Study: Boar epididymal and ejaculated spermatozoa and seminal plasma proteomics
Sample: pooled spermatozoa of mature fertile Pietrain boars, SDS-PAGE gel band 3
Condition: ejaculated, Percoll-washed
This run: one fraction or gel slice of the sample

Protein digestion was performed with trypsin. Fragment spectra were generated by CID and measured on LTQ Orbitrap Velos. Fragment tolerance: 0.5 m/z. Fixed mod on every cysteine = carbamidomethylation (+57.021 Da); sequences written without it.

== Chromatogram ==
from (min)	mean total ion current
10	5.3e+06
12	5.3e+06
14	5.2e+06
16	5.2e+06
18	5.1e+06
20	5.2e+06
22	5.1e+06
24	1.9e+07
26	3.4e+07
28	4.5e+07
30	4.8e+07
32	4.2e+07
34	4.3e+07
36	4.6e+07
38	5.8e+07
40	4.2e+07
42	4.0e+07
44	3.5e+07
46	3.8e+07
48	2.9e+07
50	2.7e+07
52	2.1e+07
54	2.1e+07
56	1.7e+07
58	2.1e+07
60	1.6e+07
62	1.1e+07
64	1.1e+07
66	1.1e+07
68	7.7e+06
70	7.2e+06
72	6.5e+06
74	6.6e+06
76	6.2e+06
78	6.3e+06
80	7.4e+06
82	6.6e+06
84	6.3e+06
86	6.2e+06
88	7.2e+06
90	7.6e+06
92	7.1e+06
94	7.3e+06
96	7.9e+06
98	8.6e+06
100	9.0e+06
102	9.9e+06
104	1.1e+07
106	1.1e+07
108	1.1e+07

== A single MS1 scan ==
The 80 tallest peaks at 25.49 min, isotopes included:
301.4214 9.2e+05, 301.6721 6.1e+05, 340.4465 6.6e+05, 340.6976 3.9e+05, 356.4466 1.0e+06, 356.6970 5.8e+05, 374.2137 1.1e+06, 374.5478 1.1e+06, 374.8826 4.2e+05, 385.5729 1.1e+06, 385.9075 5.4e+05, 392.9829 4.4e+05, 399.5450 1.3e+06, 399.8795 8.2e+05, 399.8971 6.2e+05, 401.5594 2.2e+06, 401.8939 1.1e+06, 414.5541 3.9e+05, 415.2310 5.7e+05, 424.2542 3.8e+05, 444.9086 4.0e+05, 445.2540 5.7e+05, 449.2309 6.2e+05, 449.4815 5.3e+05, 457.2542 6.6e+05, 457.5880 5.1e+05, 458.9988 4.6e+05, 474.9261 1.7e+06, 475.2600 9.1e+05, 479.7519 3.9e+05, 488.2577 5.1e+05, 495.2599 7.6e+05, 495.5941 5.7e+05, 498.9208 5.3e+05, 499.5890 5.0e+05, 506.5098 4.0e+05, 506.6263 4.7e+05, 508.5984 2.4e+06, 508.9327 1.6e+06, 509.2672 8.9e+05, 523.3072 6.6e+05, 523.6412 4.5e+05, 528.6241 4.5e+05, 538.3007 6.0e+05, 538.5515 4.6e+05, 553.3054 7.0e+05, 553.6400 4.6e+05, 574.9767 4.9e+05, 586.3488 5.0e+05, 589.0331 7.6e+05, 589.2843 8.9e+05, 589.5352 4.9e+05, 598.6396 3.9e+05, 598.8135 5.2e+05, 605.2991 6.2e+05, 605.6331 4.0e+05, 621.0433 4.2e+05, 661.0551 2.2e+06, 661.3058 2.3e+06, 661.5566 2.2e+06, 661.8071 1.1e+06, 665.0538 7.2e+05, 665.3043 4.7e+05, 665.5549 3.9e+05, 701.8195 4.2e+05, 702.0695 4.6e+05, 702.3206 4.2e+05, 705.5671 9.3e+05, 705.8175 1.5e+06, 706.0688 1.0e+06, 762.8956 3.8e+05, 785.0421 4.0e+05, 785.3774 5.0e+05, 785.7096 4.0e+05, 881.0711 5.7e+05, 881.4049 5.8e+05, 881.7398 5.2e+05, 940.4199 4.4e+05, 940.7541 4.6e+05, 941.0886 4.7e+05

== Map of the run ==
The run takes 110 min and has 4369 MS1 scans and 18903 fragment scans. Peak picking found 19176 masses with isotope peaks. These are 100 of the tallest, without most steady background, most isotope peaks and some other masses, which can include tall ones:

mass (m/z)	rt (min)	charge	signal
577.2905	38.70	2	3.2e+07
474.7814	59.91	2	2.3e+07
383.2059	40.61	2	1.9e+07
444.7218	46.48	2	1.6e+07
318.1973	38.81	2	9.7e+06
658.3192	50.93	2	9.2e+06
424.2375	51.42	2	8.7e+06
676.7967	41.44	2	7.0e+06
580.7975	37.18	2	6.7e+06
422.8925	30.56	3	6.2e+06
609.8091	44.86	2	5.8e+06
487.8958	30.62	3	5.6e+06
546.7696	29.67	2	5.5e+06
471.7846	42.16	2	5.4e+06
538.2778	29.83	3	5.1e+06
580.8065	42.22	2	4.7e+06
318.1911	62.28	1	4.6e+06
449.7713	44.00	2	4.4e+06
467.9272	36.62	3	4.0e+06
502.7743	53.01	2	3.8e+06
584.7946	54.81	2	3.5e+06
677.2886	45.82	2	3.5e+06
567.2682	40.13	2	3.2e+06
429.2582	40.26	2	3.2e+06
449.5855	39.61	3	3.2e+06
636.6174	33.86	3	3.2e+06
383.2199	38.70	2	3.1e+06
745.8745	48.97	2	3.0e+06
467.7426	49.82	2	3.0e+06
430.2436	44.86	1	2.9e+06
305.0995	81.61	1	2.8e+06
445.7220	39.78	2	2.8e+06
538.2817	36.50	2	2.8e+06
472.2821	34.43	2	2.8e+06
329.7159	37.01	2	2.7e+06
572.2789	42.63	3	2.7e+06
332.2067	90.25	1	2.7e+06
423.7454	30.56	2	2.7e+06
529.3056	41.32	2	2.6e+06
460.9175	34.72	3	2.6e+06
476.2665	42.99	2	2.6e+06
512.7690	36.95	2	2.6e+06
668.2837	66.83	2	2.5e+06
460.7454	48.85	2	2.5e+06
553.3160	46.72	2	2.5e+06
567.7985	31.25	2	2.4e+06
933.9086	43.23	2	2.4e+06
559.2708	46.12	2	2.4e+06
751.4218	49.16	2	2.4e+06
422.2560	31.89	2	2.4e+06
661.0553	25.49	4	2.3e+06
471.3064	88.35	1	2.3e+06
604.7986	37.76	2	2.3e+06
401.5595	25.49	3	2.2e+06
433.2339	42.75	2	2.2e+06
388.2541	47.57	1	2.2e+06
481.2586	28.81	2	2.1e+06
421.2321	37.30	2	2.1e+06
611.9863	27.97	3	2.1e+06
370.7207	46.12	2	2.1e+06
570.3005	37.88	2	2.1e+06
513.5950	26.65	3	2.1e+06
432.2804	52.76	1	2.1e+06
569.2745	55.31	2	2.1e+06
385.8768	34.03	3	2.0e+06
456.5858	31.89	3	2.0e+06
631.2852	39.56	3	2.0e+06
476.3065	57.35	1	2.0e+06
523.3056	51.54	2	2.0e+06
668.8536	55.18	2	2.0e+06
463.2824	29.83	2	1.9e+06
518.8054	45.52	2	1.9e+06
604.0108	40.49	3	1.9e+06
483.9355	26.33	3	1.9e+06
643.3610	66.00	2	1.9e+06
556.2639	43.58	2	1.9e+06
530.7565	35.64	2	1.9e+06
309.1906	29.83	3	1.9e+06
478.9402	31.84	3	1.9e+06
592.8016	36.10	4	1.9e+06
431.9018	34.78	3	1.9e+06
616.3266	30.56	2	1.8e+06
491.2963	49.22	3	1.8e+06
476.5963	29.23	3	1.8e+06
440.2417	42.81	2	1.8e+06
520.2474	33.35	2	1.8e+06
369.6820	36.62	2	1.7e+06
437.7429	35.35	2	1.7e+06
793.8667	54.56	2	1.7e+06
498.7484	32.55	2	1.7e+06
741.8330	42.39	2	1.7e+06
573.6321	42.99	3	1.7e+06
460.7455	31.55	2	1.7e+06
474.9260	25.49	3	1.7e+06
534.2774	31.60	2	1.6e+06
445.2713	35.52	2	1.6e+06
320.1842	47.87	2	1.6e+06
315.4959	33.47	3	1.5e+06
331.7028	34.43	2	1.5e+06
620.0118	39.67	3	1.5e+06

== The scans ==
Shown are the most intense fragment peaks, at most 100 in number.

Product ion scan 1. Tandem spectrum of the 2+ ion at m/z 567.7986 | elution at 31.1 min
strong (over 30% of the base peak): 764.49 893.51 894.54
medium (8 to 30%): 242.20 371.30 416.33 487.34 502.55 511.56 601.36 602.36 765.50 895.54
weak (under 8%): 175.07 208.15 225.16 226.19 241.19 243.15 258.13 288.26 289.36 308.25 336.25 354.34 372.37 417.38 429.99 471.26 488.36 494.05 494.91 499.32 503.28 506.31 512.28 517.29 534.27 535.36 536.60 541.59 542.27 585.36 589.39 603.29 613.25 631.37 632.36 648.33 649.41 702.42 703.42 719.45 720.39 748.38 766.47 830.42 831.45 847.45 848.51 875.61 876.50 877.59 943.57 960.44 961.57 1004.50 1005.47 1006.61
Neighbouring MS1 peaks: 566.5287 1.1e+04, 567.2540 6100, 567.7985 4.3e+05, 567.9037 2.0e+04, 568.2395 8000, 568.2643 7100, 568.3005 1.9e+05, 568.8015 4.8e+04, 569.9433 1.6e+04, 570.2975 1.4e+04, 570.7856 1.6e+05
Fragment assignments: y1 at 175.07; y2 at 288.26; y3 at 416.33; y4 at 487.34; y5 at 601.36; y6 at 764.49; y7 at 893.51; y8^2 at 511.56; b2 at 242.20; b3 at 371.30; b4 at 534.27; b5 at 648.33; b6 at 719.45; b8 at 960.44; y7-H2O at 875.61; y8-NH3 at 1004.50; y8-H2O^2 at 502.55; b2-NH3 at 225.16; b6-NH3 at 702.42; b3 iso1 at 372.37; y3 iso1 at 417.38; y4 iso1 at 488.36; b4 iso1 at 535.36; y5 iso1 at 602.36; b6-NH3 iso1 at 703.42; b6 iso1 at 720.39; y6 iso1 at 765.50; y7 iso1 at 894.54; b8 iso1 at 961.57; y8-NH3 iso1 at 1005.47
Putative peptide: LQEYNAQLR
Posterior probability: 0.99

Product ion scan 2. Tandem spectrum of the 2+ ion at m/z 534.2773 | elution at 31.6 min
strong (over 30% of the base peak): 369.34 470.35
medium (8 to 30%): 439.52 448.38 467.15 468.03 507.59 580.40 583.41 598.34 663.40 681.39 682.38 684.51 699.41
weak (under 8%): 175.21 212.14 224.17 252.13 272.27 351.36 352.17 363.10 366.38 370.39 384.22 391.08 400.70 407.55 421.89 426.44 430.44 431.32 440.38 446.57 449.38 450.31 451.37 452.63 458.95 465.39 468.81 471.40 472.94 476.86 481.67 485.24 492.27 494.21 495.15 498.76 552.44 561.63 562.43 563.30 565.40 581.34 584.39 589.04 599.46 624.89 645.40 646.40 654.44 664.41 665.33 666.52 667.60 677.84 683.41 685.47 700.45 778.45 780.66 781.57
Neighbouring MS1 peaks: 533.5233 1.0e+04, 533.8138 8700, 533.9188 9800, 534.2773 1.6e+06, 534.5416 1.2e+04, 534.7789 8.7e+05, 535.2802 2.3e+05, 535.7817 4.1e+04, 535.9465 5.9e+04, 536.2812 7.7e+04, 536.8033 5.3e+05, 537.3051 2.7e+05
Fragment assignments: y1 at 175.21; y2 at 272.27; y3 at 369.34; y4 at 470.35; y5 at 583.41; y6 at 684.51; y8^2 at 448.38; y9^2 at 476.86; b5 at 485.24; b6 at 598.34; b7 at 699.41; y3-H2O at 351.36; y5-H2O at 565.40; y6-H2O at 666.52; y8-H2O^2 at 439.52; y9-H2O^2 at 468.03; b6-H2O at 580.40; b7-H2O at 681.39; b8-H2O at 778.45; y3 iso1 at 370.39; y4 iso1 at 471.40; y5 iso1 at 584.39; b6 iso1 at 599.46; y6-H2O iso1 at 667.60; y6 iso1 at 685.47; b7 iso1 at 700.45
Putative peptide: DGPNTLTPPR
Posterior probability: 0.99

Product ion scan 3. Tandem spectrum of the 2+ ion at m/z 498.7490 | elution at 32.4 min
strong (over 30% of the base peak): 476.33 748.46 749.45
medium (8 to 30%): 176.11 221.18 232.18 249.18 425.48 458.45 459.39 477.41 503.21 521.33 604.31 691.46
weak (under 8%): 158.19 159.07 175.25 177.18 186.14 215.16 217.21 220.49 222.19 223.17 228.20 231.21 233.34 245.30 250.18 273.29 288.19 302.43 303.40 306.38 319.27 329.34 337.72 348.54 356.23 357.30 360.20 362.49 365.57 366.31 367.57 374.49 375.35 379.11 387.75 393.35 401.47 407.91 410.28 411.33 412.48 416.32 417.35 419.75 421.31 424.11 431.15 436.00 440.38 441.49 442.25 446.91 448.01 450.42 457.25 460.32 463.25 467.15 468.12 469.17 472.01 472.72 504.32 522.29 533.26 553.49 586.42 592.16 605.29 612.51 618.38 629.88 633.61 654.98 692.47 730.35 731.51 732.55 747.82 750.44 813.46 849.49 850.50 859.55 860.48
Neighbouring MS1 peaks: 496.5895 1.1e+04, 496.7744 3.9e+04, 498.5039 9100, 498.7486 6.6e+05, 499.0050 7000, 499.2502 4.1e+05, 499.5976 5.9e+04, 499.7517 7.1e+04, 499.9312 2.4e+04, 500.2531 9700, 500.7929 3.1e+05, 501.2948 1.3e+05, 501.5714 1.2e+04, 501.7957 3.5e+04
Fragment assignments: y1 at 175.25; y2 at 232.18; y4 at 476.33; y5 at 604.31; y6 at 691.46; y7 at 748.46; y8 at 849.49; y8^2 at 425.48; b2 at 249.18; b4 at 393.35; b5 at 521.33; b6 at 618.38; y1-NH3 at 158.19; y4-NH3 at 459.39; b2-H2O at 231.21; b3-H2O at 288.19; b5-H2O at 503.21; a2 at 221.18; y4-NH3 iso1 at 460.32; y4 iso1 at 477.41; b5 iso1 at 522.29; y5 iso1 at 605.29; y6 iso1 at 692.47; y7 iso1 at 749.45; y8 iso1 at 850.50
Putative peptide: FTGSQPFGR
Posterior probability: 0.99

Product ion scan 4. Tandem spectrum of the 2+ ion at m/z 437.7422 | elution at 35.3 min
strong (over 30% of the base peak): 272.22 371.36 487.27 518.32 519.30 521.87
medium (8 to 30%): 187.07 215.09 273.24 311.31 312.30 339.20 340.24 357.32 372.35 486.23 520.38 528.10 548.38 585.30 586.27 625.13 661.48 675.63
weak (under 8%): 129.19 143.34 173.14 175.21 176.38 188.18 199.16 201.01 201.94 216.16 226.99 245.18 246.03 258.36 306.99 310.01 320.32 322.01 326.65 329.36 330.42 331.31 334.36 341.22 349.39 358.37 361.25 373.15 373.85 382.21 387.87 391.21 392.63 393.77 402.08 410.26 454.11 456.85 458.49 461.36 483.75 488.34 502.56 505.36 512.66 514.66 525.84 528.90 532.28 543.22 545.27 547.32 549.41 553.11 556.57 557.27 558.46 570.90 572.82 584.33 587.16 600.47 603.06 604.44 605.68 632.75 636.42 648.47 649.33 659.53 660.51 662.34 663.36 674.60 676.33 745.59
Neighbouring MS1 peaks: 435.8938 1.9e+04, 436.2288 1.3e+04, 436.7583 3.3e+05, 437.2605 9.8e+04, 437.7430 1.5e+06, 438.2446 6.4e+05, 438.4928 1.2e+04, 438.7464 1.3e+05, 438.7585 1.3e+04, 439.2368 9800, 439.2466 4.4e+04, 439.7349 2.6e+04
Fragment assignments: y1 at 175.21; y2 at 272.22; y3 at 371.36; y4 at 518.32; y7 at 745.59; b4 at 357.32; b4-H2O at 339.20; b5-H2O at 486.23; b6-H2O at 585.30; a2 at 173.14
Putative peptide: EAGVFVPR
Posterior probability: 0.99

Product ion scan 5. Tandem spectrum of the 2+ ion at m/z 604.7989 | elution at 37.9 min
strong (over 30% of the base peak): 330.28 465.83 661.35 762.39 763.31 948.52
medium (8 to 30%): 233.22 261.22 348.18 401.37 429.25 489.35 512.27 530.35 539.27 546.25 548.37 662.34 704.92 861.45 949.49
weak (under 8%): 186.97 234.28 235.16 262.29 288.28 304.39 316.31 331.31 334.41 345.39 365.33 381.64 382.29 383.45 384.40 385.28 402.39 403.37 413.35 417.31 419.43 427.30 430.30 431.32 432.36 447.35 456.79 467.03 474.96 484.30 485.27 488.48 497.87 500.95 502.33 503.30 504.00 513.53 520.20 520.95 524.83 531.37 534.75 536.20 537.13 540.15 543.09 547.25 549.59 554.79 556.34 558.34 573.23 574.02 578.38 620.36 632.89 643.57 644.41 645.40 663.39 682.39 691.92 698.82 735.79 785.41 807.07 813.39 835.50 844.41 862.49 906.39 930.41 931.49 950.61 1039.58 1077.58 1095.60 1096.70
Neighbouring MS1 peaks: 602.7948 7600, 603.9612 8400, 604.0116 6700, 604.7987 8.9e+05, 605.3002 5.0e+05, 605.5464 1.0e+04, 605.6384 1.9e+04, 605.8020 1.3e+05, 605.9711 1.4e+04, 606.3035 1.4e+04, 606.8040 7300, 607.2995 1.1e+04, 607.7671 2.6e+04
Fragment assignments: y4 at 489.35; y5 at 546.25; y6 at 661.35; y7 at 762.39; y8 at 861.45; y9 at 948.52; y9^2 at 474.96; b2 at 261.22; b3 at 348.18; b4 at 447.35; b5 at 548.37; b6 at 663.39; y6-NH3 at 644.41; y9-H2O at 930.41; y9-NH3 at 931.49; y9-H2O^2 at 465.83; y10-H2O^2 at 539.27; b3-H2O at 330.28; b4-H2O at 429.25; b5-H2O at 530.35; a2 at 233.22; a4 at 419.43; b5-H2O iso1 at 531.37; y5 iso1 at 547.25; y6 iso1 at 662.34; y7 iso1 at 763.31; y8 iso1 at 862.49; y9 iso1 at 949.49
Putative peptide: IFSVTN[Deamidated]GGQER
Posterior probability: 0.95

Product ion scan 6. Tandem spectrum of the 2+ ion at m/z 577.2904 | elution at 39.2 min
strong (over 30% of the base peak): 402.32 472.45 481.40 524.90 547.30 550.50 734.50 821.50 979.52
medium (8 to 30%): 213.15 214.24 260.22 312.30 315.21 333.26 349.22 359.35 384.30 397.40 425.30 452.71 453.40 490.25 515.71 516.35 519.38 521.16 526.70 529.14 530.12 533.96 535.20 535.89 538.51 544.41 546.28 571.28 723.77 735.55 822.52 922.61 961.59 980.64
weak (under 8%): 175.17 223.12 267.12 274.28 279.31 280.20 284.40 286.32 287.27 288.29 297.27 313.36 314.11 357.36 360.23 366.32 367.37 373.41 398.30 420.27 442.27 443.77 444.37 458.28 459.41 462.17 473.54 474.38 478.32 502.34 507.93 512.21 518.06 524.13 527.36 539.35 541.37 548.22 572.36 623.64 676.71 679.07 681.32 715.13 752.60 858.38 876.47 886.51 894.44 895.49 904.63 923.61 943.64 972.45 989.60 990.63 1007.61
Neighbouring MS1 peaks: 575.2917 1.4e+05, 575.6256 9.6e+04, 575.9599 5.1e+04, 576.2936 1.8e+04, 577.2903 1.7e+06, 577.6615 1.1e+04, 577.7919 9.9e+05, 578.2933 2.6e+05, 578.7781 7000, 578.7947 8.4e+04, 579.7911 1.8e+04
Fragment assignments: y2 at 260.22; y3 at 359.35; y4 at 474.38; y5 at 571.28; y6 at 734.50; y7 at 821.50; y8 at 922.61; y9 at 979.52; y9^2 at 490.25; y10^2 at 533.96; b2 at 175.17; b4 at 333.26; b5 at 420.27; b9 at 894.44; b10 at 1007.61; y9-H2O at 961.59; y9-H2O^2 at 481.40; y10-H2O^2 at 524.90; b4-H2O at 315.21; b9-H2O at 876.47; b10-H2O at 989.60; y7-H2O^2 or b5-H2O at 402.32; y3 iso1 at 360.23; y5 iso1 at 572.36; y6 iso1 at 735.55; y7 iso1 at 822.52; y8 iso1 at 923.61; y9 iso1 at 980.64; b10-H2O iso1 at 990.63
Putative peptide: SSGTSYPDVLK
Posterior probability: 0.99

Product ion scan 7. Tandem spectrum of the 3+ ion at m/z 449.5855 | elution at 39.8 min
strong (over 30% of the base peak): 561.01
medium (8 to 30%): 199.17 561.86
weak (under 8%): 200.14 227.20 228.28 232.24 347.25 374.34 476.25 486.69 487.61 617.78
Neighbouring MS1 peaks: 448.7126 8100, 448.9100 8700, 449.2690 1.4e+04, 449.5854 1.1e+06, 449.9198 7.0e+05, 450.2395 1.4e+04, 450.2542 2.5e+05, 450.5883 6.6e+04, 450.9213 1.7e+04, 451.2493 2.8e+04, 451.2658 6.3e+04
Fragment assignments: y2 at 232.24; y3 at 347.25; y4 at 476.25; y9^2 at 487.61; y10^2 at 561.01; b2 at 227.20; b3 at 374.34; a2 at 199.17
Putative peptide: LIFAGKQLEDGR
Posterior probability: 0.55
Also possible: LLFAGKQLEDGR 0.40

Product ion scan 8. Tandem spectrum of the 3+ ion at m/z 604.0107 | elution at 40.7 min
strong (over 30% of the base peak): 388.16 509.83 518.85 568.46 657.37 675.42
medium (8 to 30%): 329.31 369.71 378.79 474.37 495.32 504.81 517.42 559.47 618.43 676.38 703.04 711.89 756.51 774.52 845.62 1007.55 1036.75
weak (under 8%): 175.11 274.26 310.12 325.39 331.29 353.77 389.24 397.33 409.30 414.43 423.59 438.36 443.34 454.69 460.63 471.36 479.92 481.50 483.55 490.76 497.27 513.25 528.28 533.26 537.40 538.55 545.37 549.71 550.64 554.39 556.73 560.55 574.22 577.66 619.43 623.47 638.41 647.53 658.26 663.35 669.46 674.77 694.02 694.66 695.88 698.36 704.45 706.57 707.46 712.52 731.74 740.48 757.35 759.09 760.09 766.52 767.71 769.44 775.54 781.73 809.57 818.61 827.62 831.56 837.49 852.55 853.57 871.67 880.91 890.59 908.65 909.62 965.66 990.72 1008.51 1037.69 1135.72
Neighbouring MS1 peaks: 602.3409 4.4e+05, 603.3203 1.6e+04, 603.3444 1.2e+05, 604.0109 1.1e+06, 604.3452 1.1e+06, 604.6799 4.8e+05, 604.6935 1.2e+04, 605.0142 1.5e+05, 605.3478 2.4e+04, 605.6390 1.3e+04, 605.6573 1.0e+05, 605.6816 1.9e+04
Fragment assignments: y2 at 274.26; y3 at 331.29; y5 at 517.42; y6 at 618.43; y7 at 675.42; y8 at 774.52; y9 at 845.62; y10^2 at 479.92; b3 at 325.39; b4 at 438.36; b5 at 495.32; b6 at 623.47; b9 at 852.55; b10 at 965.66; b11 at 1036.75; b11^2 at 518.85; b12 at 1135.72; b12^2 at 568.46; b14^2 at 647.53; b15^2 at 711.89; b16^2 at 740.48; y8-H2O at 756.51; b10-H2O^2 at 474.37; b11-H2O^2 at 509.83; b15-H2O^2 at 703.04; y4 or y8^2 at 388.16; y6 iso1 at 619.43; y7 iso1 at 676.38; y8-H2O iso1 at 757.35; y8 iso1 at 775.54; b11 iso1 at 1037.69
Putative peptide: KPVLGQAGTLAVGTEGGVR
Posterior probability: 0.99

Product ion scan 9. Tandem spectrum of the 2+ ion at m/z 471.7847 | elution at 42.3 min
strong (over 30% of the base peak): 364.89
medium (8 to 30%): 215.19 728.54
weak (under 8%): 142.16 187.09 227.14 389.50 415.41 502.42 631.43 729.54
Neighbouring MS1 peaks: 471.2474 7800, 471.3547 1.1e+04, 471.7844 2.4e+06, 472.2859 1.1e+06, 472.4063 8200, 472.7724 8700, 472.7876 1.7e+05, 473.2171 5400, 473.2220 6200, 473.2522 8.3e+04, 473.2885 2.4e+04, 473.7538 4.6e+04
Fragment assignments: y4 at 502.42; y6 at 728.54; y6^2 at 364.89; b2 at 215.19; a2 at 187.09; y6 iso1 at 729.54
Putative peptide: ITPELLTR
Posterior probability: 0.99

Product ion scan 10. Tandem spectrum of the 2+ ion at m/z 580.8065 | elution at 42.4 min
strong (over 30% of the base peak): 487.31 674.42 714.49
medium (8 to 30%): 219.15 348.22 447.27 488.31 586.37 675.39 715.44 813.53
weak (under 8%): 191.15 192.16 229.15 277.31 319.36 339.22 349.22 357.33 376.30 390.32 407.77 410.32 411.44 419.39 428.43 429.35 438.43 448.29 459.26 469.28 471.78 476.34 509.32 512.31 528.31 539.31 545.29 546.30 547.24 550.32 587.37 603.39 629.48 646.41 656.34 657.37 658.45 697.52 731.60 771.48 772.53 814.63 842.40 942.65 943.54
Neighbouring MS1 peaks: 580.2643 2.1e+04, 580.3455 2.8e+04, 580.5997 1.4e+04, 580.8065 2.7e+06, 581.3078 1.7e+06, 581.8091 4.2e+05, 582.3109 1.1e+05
Fragment assignments: y5 at 487.31; y6 at 586.37; y7 at 714.49; y8 at 813.53; y9 at 942.65; y9^2 at 471.78; y10^2 at 545.29; b2 at 219.15; b3 at 348.22; b4 at 447.27; b6 at 674.42; y7-NH3 at 697.52; b6-H2O at 656.34; b6-NH3 at 657.37; a2 at 191.15; a4 at 419.39; a6 at 646.41; b4 iso1 at 448.29; y5 iso1 at 488.31; y6 iso1 at 587.37; b6-NH3 iso1 at 658.45; b6 iso1 at 675.39; y7 iso1 at 715.44; y8 iso1 at 814.63; y9 iso1 at 943.54
Putative peptide: AFEVQVPAGSR
Posterior probability: 0.99

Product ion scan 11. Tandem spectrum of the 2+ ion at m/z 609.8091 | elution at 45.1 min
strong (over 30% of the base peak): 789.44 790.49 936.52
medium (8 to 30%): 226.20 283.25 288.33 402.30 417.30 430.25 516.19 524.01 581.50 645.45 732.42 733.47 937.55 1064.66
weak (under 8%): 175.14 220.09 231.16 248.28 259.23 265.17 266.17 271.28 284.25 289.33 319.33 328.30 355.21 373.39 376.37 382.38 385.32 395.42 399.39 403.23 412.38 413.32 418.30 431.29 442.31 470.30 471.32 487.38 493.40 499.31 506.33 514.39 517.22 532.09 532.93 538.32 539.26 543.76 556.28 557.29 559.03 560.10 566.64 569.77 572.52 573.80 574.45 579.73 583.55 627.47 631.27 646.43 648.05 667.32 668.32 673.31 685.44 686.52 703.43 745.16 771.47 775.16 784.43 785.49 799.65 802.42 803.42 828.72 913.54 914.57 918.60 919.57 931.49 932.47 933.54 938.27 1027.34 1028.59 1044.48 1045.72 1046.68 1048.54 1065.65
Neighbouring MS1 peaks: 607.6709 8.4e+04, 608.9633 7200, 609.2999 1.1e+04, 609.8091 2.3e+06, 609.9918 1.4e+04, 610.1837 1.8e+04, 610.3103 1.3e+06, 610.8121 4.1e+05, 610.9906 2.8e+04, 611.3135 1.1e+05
Fragment assignments: y2 at 288.33; y3 at 417.30; y4 at 516.19; y5 at 645.45; y6 at 732.42; y7 at 789.44; y8 at 936.52; y9 at 1064.66; y9^2 at 532.93; y10^2 at 581.50; b3 at 283.25; b4 at 430.25; b5 at 487.38; b6 at 574.45; b7 at 703.43; b8 at 802.42; b9 at 931.49; y7-H2O at 771.47; y8-H2O at 918.60; y9-H2O^2 at 524.01; b3-H2O at 265.17; b4-H2O at 412.38; b4-NH3 at 413.32; b5-NH3 at 470.30; b6-H2O at 556.28; b6-NH3 at 557.29; b7-H2O at 685.44; b8-H2O at 784.43; a4 at 402.30; y3 iso1 at 418.30; b4 iso1 at 431.29; y4 iso1 at 517.22; y5 iso1 at 646.43; b7-H2O iso1 at 686.52; y6 iso1 at 733.47; y7 iso1 at 790.49; b8 iso1 at 803.42; b9 iso1 at 932.47; y8 iso1 at 937.55; y9 iso1 at 1065.65
Putative peptide: GPQFGSEVELR
Posterior probability: 0.99

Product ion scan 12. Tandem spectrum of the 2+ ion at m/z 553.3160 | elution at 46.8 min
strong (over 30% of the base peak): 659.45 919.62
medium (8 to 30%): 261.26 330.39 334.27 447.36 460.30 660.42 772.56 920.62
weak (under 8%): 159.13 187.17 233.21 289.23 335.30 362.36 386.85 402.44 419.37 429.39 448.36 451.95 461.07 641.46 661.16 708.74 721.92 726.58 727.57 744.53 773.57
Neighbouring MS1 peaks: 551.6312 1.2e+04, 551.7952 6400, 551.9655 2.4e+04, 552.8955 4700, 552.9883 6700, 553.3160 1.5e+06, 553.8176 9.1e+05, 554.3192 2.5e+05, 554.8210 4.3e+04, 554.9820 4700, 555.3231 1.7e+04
Fragment assignments: y3 at 362.36; y6 at 659.45; y6^2 at 330.39; y7 at 772.56; y8 at 919.62; y8^2 at 460.30; b2 at 187.17; b3 at 334.27; b4 at 447.36; b7 at 744.53; y6-H2O at 641.46; b4-H2O at 429.39; b7-H2O at 726.58; a2 at 159.13; a4 at 419.37; b4 iso1 at 448.36; y6 iso1 at 660.42; b7-H2O iso1 at 727.57; y7 iso1 at 773.57; y8 iso1 at 920.62
Putative peptide: SVFLPTVSQK
Posterior probability: 0.99

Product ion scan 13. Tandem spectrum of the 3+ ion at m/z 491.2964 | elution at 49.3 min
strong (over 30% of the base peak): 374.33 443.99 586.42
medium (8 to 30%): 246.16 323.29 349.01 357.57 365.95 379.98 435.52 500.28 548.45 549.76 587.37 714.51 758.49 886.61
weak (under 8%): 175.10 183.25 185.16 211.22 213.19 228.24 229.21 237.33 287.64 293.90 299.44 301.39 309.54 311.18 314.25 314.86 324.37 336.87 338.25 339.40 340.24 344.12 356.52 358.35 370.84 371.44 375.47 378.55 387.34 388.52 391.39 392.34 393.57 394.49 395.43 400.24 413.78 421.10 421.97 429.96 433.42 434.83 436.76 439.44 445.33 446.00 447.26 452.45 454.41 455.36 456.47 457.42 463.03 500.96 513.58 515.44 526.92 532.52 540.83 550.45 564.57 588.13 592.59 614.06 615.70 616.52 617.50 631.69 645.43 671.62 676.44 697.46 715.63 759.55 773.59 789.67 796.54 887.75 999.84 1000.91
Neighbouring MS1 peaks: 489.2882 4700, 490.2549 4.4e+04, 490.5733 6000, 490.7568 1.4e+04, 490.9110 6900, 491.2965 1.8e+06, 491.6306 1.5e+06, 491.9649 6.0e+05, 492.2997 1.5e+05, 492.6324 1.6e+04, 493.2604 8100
Fragment assignments: y1 at 175.10; y2 at 246.16; y3 at 374.33; y5 at 586.42; y6 at 714.51; y6^2 at 357.57; y8^2 at 463.03; y9^2 at 513.58; b4 at 447.26; b5 at 548.45; b6 at 645.43; b6^2 at 323.29; b7 at 758.49; b7^2 at 379.98; b8 at 886.61; b8^2 at 443.99; b9^2 at 500.28; b10^2 at 549.76; b11^2 at 614.06; y2-H2O at 228.24; y6-NH3 at 697.46; a2 at 183.25; y3 iso1 at 375.47; y5 iso1 at 587.37; y6 iso1 at 715.63; b7 iso1 at 759.55; b8 iso1 at 887.75
Putative peptide: LPHVTPIQIVQAR
Posterior probability: 0.99

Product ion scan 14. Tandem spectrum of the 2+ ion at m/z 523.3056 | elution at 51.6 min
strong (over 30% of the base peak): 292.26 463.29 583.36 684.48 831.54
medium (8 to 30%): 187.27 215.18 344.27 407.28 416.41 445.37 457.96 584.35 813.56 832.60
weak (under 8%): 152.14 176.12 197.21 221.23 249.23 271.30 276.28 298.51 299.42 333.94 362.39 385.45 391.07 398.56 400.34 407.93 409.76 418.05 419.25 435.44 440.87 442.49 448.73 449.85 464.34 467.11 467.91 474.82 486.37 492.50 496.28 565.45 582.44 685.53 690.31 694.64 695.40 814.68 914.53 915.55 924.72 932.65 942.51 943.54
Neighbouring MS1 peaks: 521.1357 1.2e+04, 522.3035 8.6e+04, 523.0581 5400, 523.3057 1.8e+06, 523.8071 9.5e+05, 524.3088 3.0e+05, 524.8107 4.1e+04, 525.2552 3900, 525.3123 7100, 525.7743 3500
Fragment assignments: y4 at 486.37; y5 at 583.36; y5^2 at 292.26; y6 at 684.48; y7 at 831.54; y7^2 at 416.41; y8 at 932.65; b2 at 215.18; b3 at 362.39; b4 at 463.29; y7-H2O at 813.56; y7-H2O^2 at 407.28; y8-H2O^2 at 457.96; b2-H2O at 197.21; b3-H2O at 344.27; b4-H2O at 445.37; a2 at 187.27; b4 iso1 at 464.34; y5 iso1 at 584.35; y6 iso1 at 685.53; y7-H2O iso1 at 814.68; y7 iso1 at 832.60
Putative peptide: ITFTPPLTR
Posterior probability: 0.99

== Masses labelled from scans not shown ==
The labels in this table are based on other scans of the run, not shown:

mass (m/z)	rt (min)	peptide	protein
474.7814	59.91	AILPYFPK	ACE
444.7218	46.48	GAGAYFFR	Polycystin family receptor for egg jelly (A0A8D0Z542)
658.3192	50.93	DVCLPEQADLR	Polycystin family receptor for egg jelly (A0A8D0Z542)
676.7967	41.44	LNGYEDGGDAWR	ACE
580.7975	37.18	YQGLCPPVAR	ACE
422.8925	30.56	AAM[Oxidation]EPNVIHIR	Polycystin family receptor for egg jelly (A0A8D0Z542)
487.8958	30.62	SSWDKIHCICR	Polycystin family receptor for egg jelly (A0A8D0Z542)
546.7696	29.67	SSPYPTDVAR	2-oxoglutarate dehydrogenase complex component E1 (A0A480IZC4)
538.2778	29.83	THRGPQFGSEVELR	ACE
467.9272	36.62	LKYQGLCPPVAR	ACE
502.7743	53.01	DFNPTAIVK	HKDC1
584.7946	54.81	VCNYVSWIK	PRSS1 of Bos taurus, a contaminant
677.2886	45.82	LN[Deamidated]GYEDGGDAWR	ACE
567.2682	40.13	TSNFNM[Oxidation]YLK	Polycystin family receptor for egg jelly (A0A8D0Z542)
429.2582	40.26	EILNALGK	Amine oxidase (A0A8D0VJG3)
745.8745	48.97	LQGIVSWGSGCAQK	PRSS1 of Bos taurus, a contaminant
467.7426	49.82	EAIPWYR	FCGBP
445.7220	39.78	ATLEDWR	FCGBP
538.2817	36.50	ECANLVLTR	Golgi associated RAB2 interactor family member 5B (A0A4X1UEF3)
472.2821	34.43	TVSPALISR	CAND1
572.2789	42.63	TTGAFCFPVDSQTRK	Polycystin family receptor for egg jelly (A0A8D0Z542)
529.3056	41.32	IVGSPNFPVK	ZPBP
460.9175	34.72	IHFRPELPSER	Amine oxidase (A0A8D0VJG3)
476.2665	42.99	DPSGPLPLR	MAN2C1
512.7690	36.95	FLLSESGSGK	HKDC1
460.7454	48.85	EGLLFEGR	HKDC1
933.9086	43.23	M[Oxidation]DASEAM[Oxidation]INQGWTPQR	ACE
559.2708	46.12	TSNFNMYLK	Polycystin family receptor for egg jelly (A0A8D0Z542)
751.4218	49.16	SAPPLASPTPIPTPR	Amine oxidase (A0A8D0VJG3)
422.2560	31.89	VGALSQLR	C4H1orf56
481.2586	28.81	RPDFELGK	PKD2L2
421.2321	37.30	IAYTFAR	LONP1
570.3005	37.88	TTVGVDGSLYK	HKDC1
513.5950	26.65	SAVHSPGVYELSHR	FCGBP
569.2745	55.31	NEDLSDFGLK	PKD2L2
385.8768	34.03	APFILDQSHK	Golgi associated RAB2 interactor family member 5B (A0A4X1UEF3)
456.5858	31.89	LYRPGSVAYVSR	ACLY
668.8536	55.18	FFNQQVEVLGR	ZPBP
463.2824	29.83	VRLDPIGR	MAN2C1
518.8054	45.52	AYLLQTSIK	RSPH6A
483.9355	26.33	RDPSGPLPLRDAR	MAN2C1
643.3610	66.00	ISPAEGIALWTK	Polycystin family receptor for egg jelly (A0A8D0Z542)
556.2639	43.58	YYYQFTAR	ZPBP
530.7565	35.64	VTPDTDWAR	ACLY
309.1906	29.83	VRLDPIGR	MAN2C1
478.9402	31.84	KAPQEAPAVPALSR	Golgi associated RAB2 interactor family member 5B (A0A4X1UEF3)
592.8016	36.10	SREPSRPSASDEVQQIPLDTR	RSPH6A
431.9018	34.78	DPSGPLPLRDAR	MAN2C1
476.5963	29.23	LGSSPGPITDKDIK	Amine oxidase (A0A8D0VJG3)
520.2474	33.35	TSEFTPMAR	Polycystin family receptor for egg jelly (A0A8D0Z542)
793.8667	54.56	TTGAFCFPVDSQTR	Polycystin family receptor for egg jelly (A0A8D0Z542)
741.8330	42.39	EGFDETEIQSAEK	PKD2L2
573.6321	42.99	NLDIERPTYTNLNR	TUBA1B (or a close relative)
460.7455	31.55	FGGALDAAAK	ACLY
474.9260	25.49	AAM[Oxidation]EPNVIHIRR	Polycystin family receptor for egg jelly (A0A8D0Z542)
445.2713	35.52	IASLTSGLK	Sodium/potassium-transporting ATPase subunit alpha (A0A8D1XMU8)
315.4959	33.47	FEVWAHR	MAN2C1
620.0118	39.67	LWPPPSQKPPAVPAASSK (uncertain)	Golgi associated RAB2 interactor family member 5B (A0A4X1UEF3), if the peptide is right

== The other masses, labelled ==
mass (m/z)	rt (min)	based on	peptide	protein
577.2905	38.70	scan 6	SSGTSYPDVLK	PRSS1 of Bos taurus, a contaminant
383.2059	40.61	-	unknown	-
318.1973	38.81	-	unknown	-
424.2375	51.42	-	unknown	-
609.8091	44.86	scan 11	GPQFGSEVELR	ACE
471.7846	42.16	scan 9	ITPELLTR	HKDC1
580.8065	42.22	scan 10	AFEVQVPAGSR	SLC2A3
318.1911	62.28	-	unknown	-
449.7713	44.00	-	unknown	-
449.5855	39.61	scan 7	LIFAGKQLEDGR (I or L uncertain)	UBC (or a close relative)
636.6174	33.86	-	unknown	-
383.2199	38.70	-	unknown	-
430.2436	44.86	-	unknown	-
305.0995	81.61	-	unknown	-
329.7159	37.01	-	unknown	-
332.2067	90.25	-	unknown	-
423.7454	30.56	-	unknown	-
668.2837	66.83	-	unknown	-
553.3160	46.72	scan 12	SVFLPTVSQK	Golgi associated RAB2 interactor family member 5B (A0A4X1UEF3)
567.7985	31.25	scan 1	LQEYNAQLR	Polycystin family receptor for egg jelly (A0A8D0Z542)
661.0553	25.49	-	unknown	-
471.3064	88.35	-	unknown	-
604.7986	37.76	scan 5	IFSVTN[Deamidated]GGQER	Amine oxidase (A0A8D0VJG3)
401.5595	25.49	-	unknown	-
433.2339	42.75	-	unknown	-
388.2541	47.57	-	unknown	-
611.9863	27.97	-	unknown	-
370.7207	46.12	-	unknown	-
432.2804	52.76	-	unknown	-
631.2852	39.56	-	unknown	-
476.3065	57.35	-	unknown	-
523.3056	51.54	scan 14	ITFTPPLTR	IL4I1
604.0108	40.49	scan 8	KPVLGQAGTLAVGTEGGVR	MAN2C1
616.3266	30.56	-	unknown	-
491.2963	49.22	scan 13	LPHVTPIQIVQAR	RSPH6A
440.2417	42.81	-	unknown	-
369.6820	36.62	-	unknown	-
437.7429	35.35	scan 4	EAGVFVPR	ACLY
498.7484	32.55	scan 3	FTGSQPFGR	THBS1
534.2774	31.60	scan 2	DGPNTLTPPR	Sodium/potassium-transporting ATPase subunit alpha (A0A8D1XMU8)
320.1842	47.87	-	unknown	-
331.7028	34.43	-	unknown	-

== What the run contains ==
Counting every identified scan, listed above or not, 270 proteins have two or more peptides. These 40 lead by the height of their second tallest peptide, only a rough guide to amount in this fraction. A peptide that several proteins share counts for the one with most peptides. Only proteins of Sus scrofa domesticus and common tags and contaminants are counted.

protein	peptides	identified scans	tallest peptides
Polycystin family receptor for egg jelly (A0A8D0Z542)	51	479	1.6e+07 9.2e+06 6.2e+06
Angiotensin-converting enzyme (ACE, F1RRW5)	23	341	2.3e+07 7.0e+06 6.7e+06
Hexokinase-2 (HKDC1, A0A8D0YV73)	43	192	5.4e+06 3.8e+06 2.6e+06
Serine protease 1 (PRSS1, P00760, Bos taurus), a common contaminant	10	93	3.2e+07 3.5e+06 3.0e+06
Polyubiquitin-C (UBC, P0CG68) (or a close relative)	6	49	3.2e+06 3.2e+06 3.0e+06
Fc gamma binding protein (FCGBP, A0A8D1ZJ65)	20	115	3.0e+06 2.8e+06 2.1e+06
Amine oxidase (A0A8D0VJG3)	27	149	3.2e+06 2.6e+06 2.4e+06
Golgi associated RAB2 interactor family member 5B (A0A4X1UEF3)	31	188	2.8e+06 2.5e+06 2.0e+06
alpha-mannosidase (MAN2C1, A0A8D1EYP5)	42	240	2.6e+06 2.2e+06 1.9e+06
Polycystin-2-like protein 2 (PKD2L2, I3LK18)	19	101	2.1e+06 2.1e+06 1.7e+06
2-oxoglutarate dehydrogenase complex component E1 (A0A480IZC4)	41	179	5.5e+06 2.0e+06 1.5e+06
Zona pellucida-binding protein 1 (ZPBP, Q29108)	10	54	2.6e+06 2.0e+06 1.9e+06
Radial spoke head 6 homolog A (RSPH6A, A0A287AGL6)	25	166	1.9e+06 1.9e+06 1.8e+06
ATP-citrate synthase (ACLY, A0A0B8RW53)	29	144	2.0e+06 1.9e+06 1.7e+06
Tubulin alpha-1B chain (TUBA1B, Q2XVP4)	17	92	2.5e+06 1.7e+06 8.4e+05
Sodium/potassium-transporting ATPase subunit alpha (A0A8D1XMU8)	19	91	1.6e+06 1.6e+06 1.5e+06
Solute carrier family 2, facilitated glucose transporter member 3 (SLC2A3, O62787)	7	41	4.7e+06 1.5e+06 7.6e+05
Cullin-associated and neddylation-dissociated 1 (CAND1, A0A0B8RT59)	32	124	2.8e+06 1.3e+06 1.1e+06
SSD domain-containing protein (A0A8D0Z467)	14	101	1.2e+06 1.0e+06 9.1e+05
Aquaporin-3 (AQP7, A0A8D0NZ66)	4	36	1.4e+06 1.0e+06 3.8e+05
Fibronectin (FN1, A0A8D1VDG8)	35	160	1.1e+06 9.9e+05 9.4e+05
Lon protease homolog, mitochondrial (LONP1, A0A8D1J7Z7)	34	122	2.1e+06 9.7e+05 9.7e+05
Lactadherin (MFGE8, P79385)	19	61	1.3e+06 8.8e+05 6.8e+05
Amine oxidase (IL4I1, A0A8D0TQD1)	19	91	2.0e+06 8.6e+05 8.4e+05
Epididymis-specific alpha-mannosidase (MAN2B2, Q28949)	19	62	9.9e+05 8.3e+05 2.6e+05
Zonadhesin (ZAN, Q28983)	19	61	9.3e+05 8.1e+05 6.1e+05
Tubulin beta chain (P02554)	18	106	1.1e+06 8.0e+05 5.4e+05
Thrombospondin-1 (THBS1, A0A8D1EM25)	27	96	1.7e+06 7.7e+05 6.8e+05
RAN binding protein 17 (RANBP17, A0A4X1U598)	21	58	1.1e+06 7.4e+05 6.8e+05
Hyaluronidase (SPAM1, A0A8D0XRK2)	9	31	8.7e+05 7.2e+05 5.8e+05
Heat shock protein HSP 90-alpha (HSP90AA1, O02705)	15	47	7.0e+05 6.9e+05 5.8e+05
Outer dense fiber protein 2 (ODF2, A0A5G2QQD3)	21	87	8.7e+05 6.7e+05 6.0e+05
Coiled-coil domain-containing protein 39 (CCDC39, A0A8D1PDR4)	19	47	1.1e+06 6.7e+05 4.6e+05
Calcium-binding tyrosine phosphorylation-regulated protein (CABYR, A0A5G2R5J1)	4	14	8.8e+05 6.6e+05 9.5e+04
Ubiquitin-like modifier-activating enzyme 1 (UBA1, A0A0B8RZ10)	17	52	9.0e+05 6.5e+05 5.5e+05
Hormone-sensitive lipase (LIPE, Q68J42)	20	85	8.8e+05 6.3e+05 6.3e+05
ATP synthase F(1) complex subunit alpha, mitochondrial (ATP5F1A, P80021)	15	41	1.2e+06 6.3e+05 5.6e+05
Aconitate hydratase, mitochondrial (ACO2, P16276)	20	72	9.0e+05 6.1e+05 5.8e+05
Outer dynein arm-docking complex subunit 2 (ODAD2, A0A480NQN9)	17	55	1.2e+06 6.1e+05 4.1e+05
Trifunctional enzyme subunit alpha, mitochondrial (HADHA, Q29554)	17	47	1.6e+06 5.8e+05 4.6e+05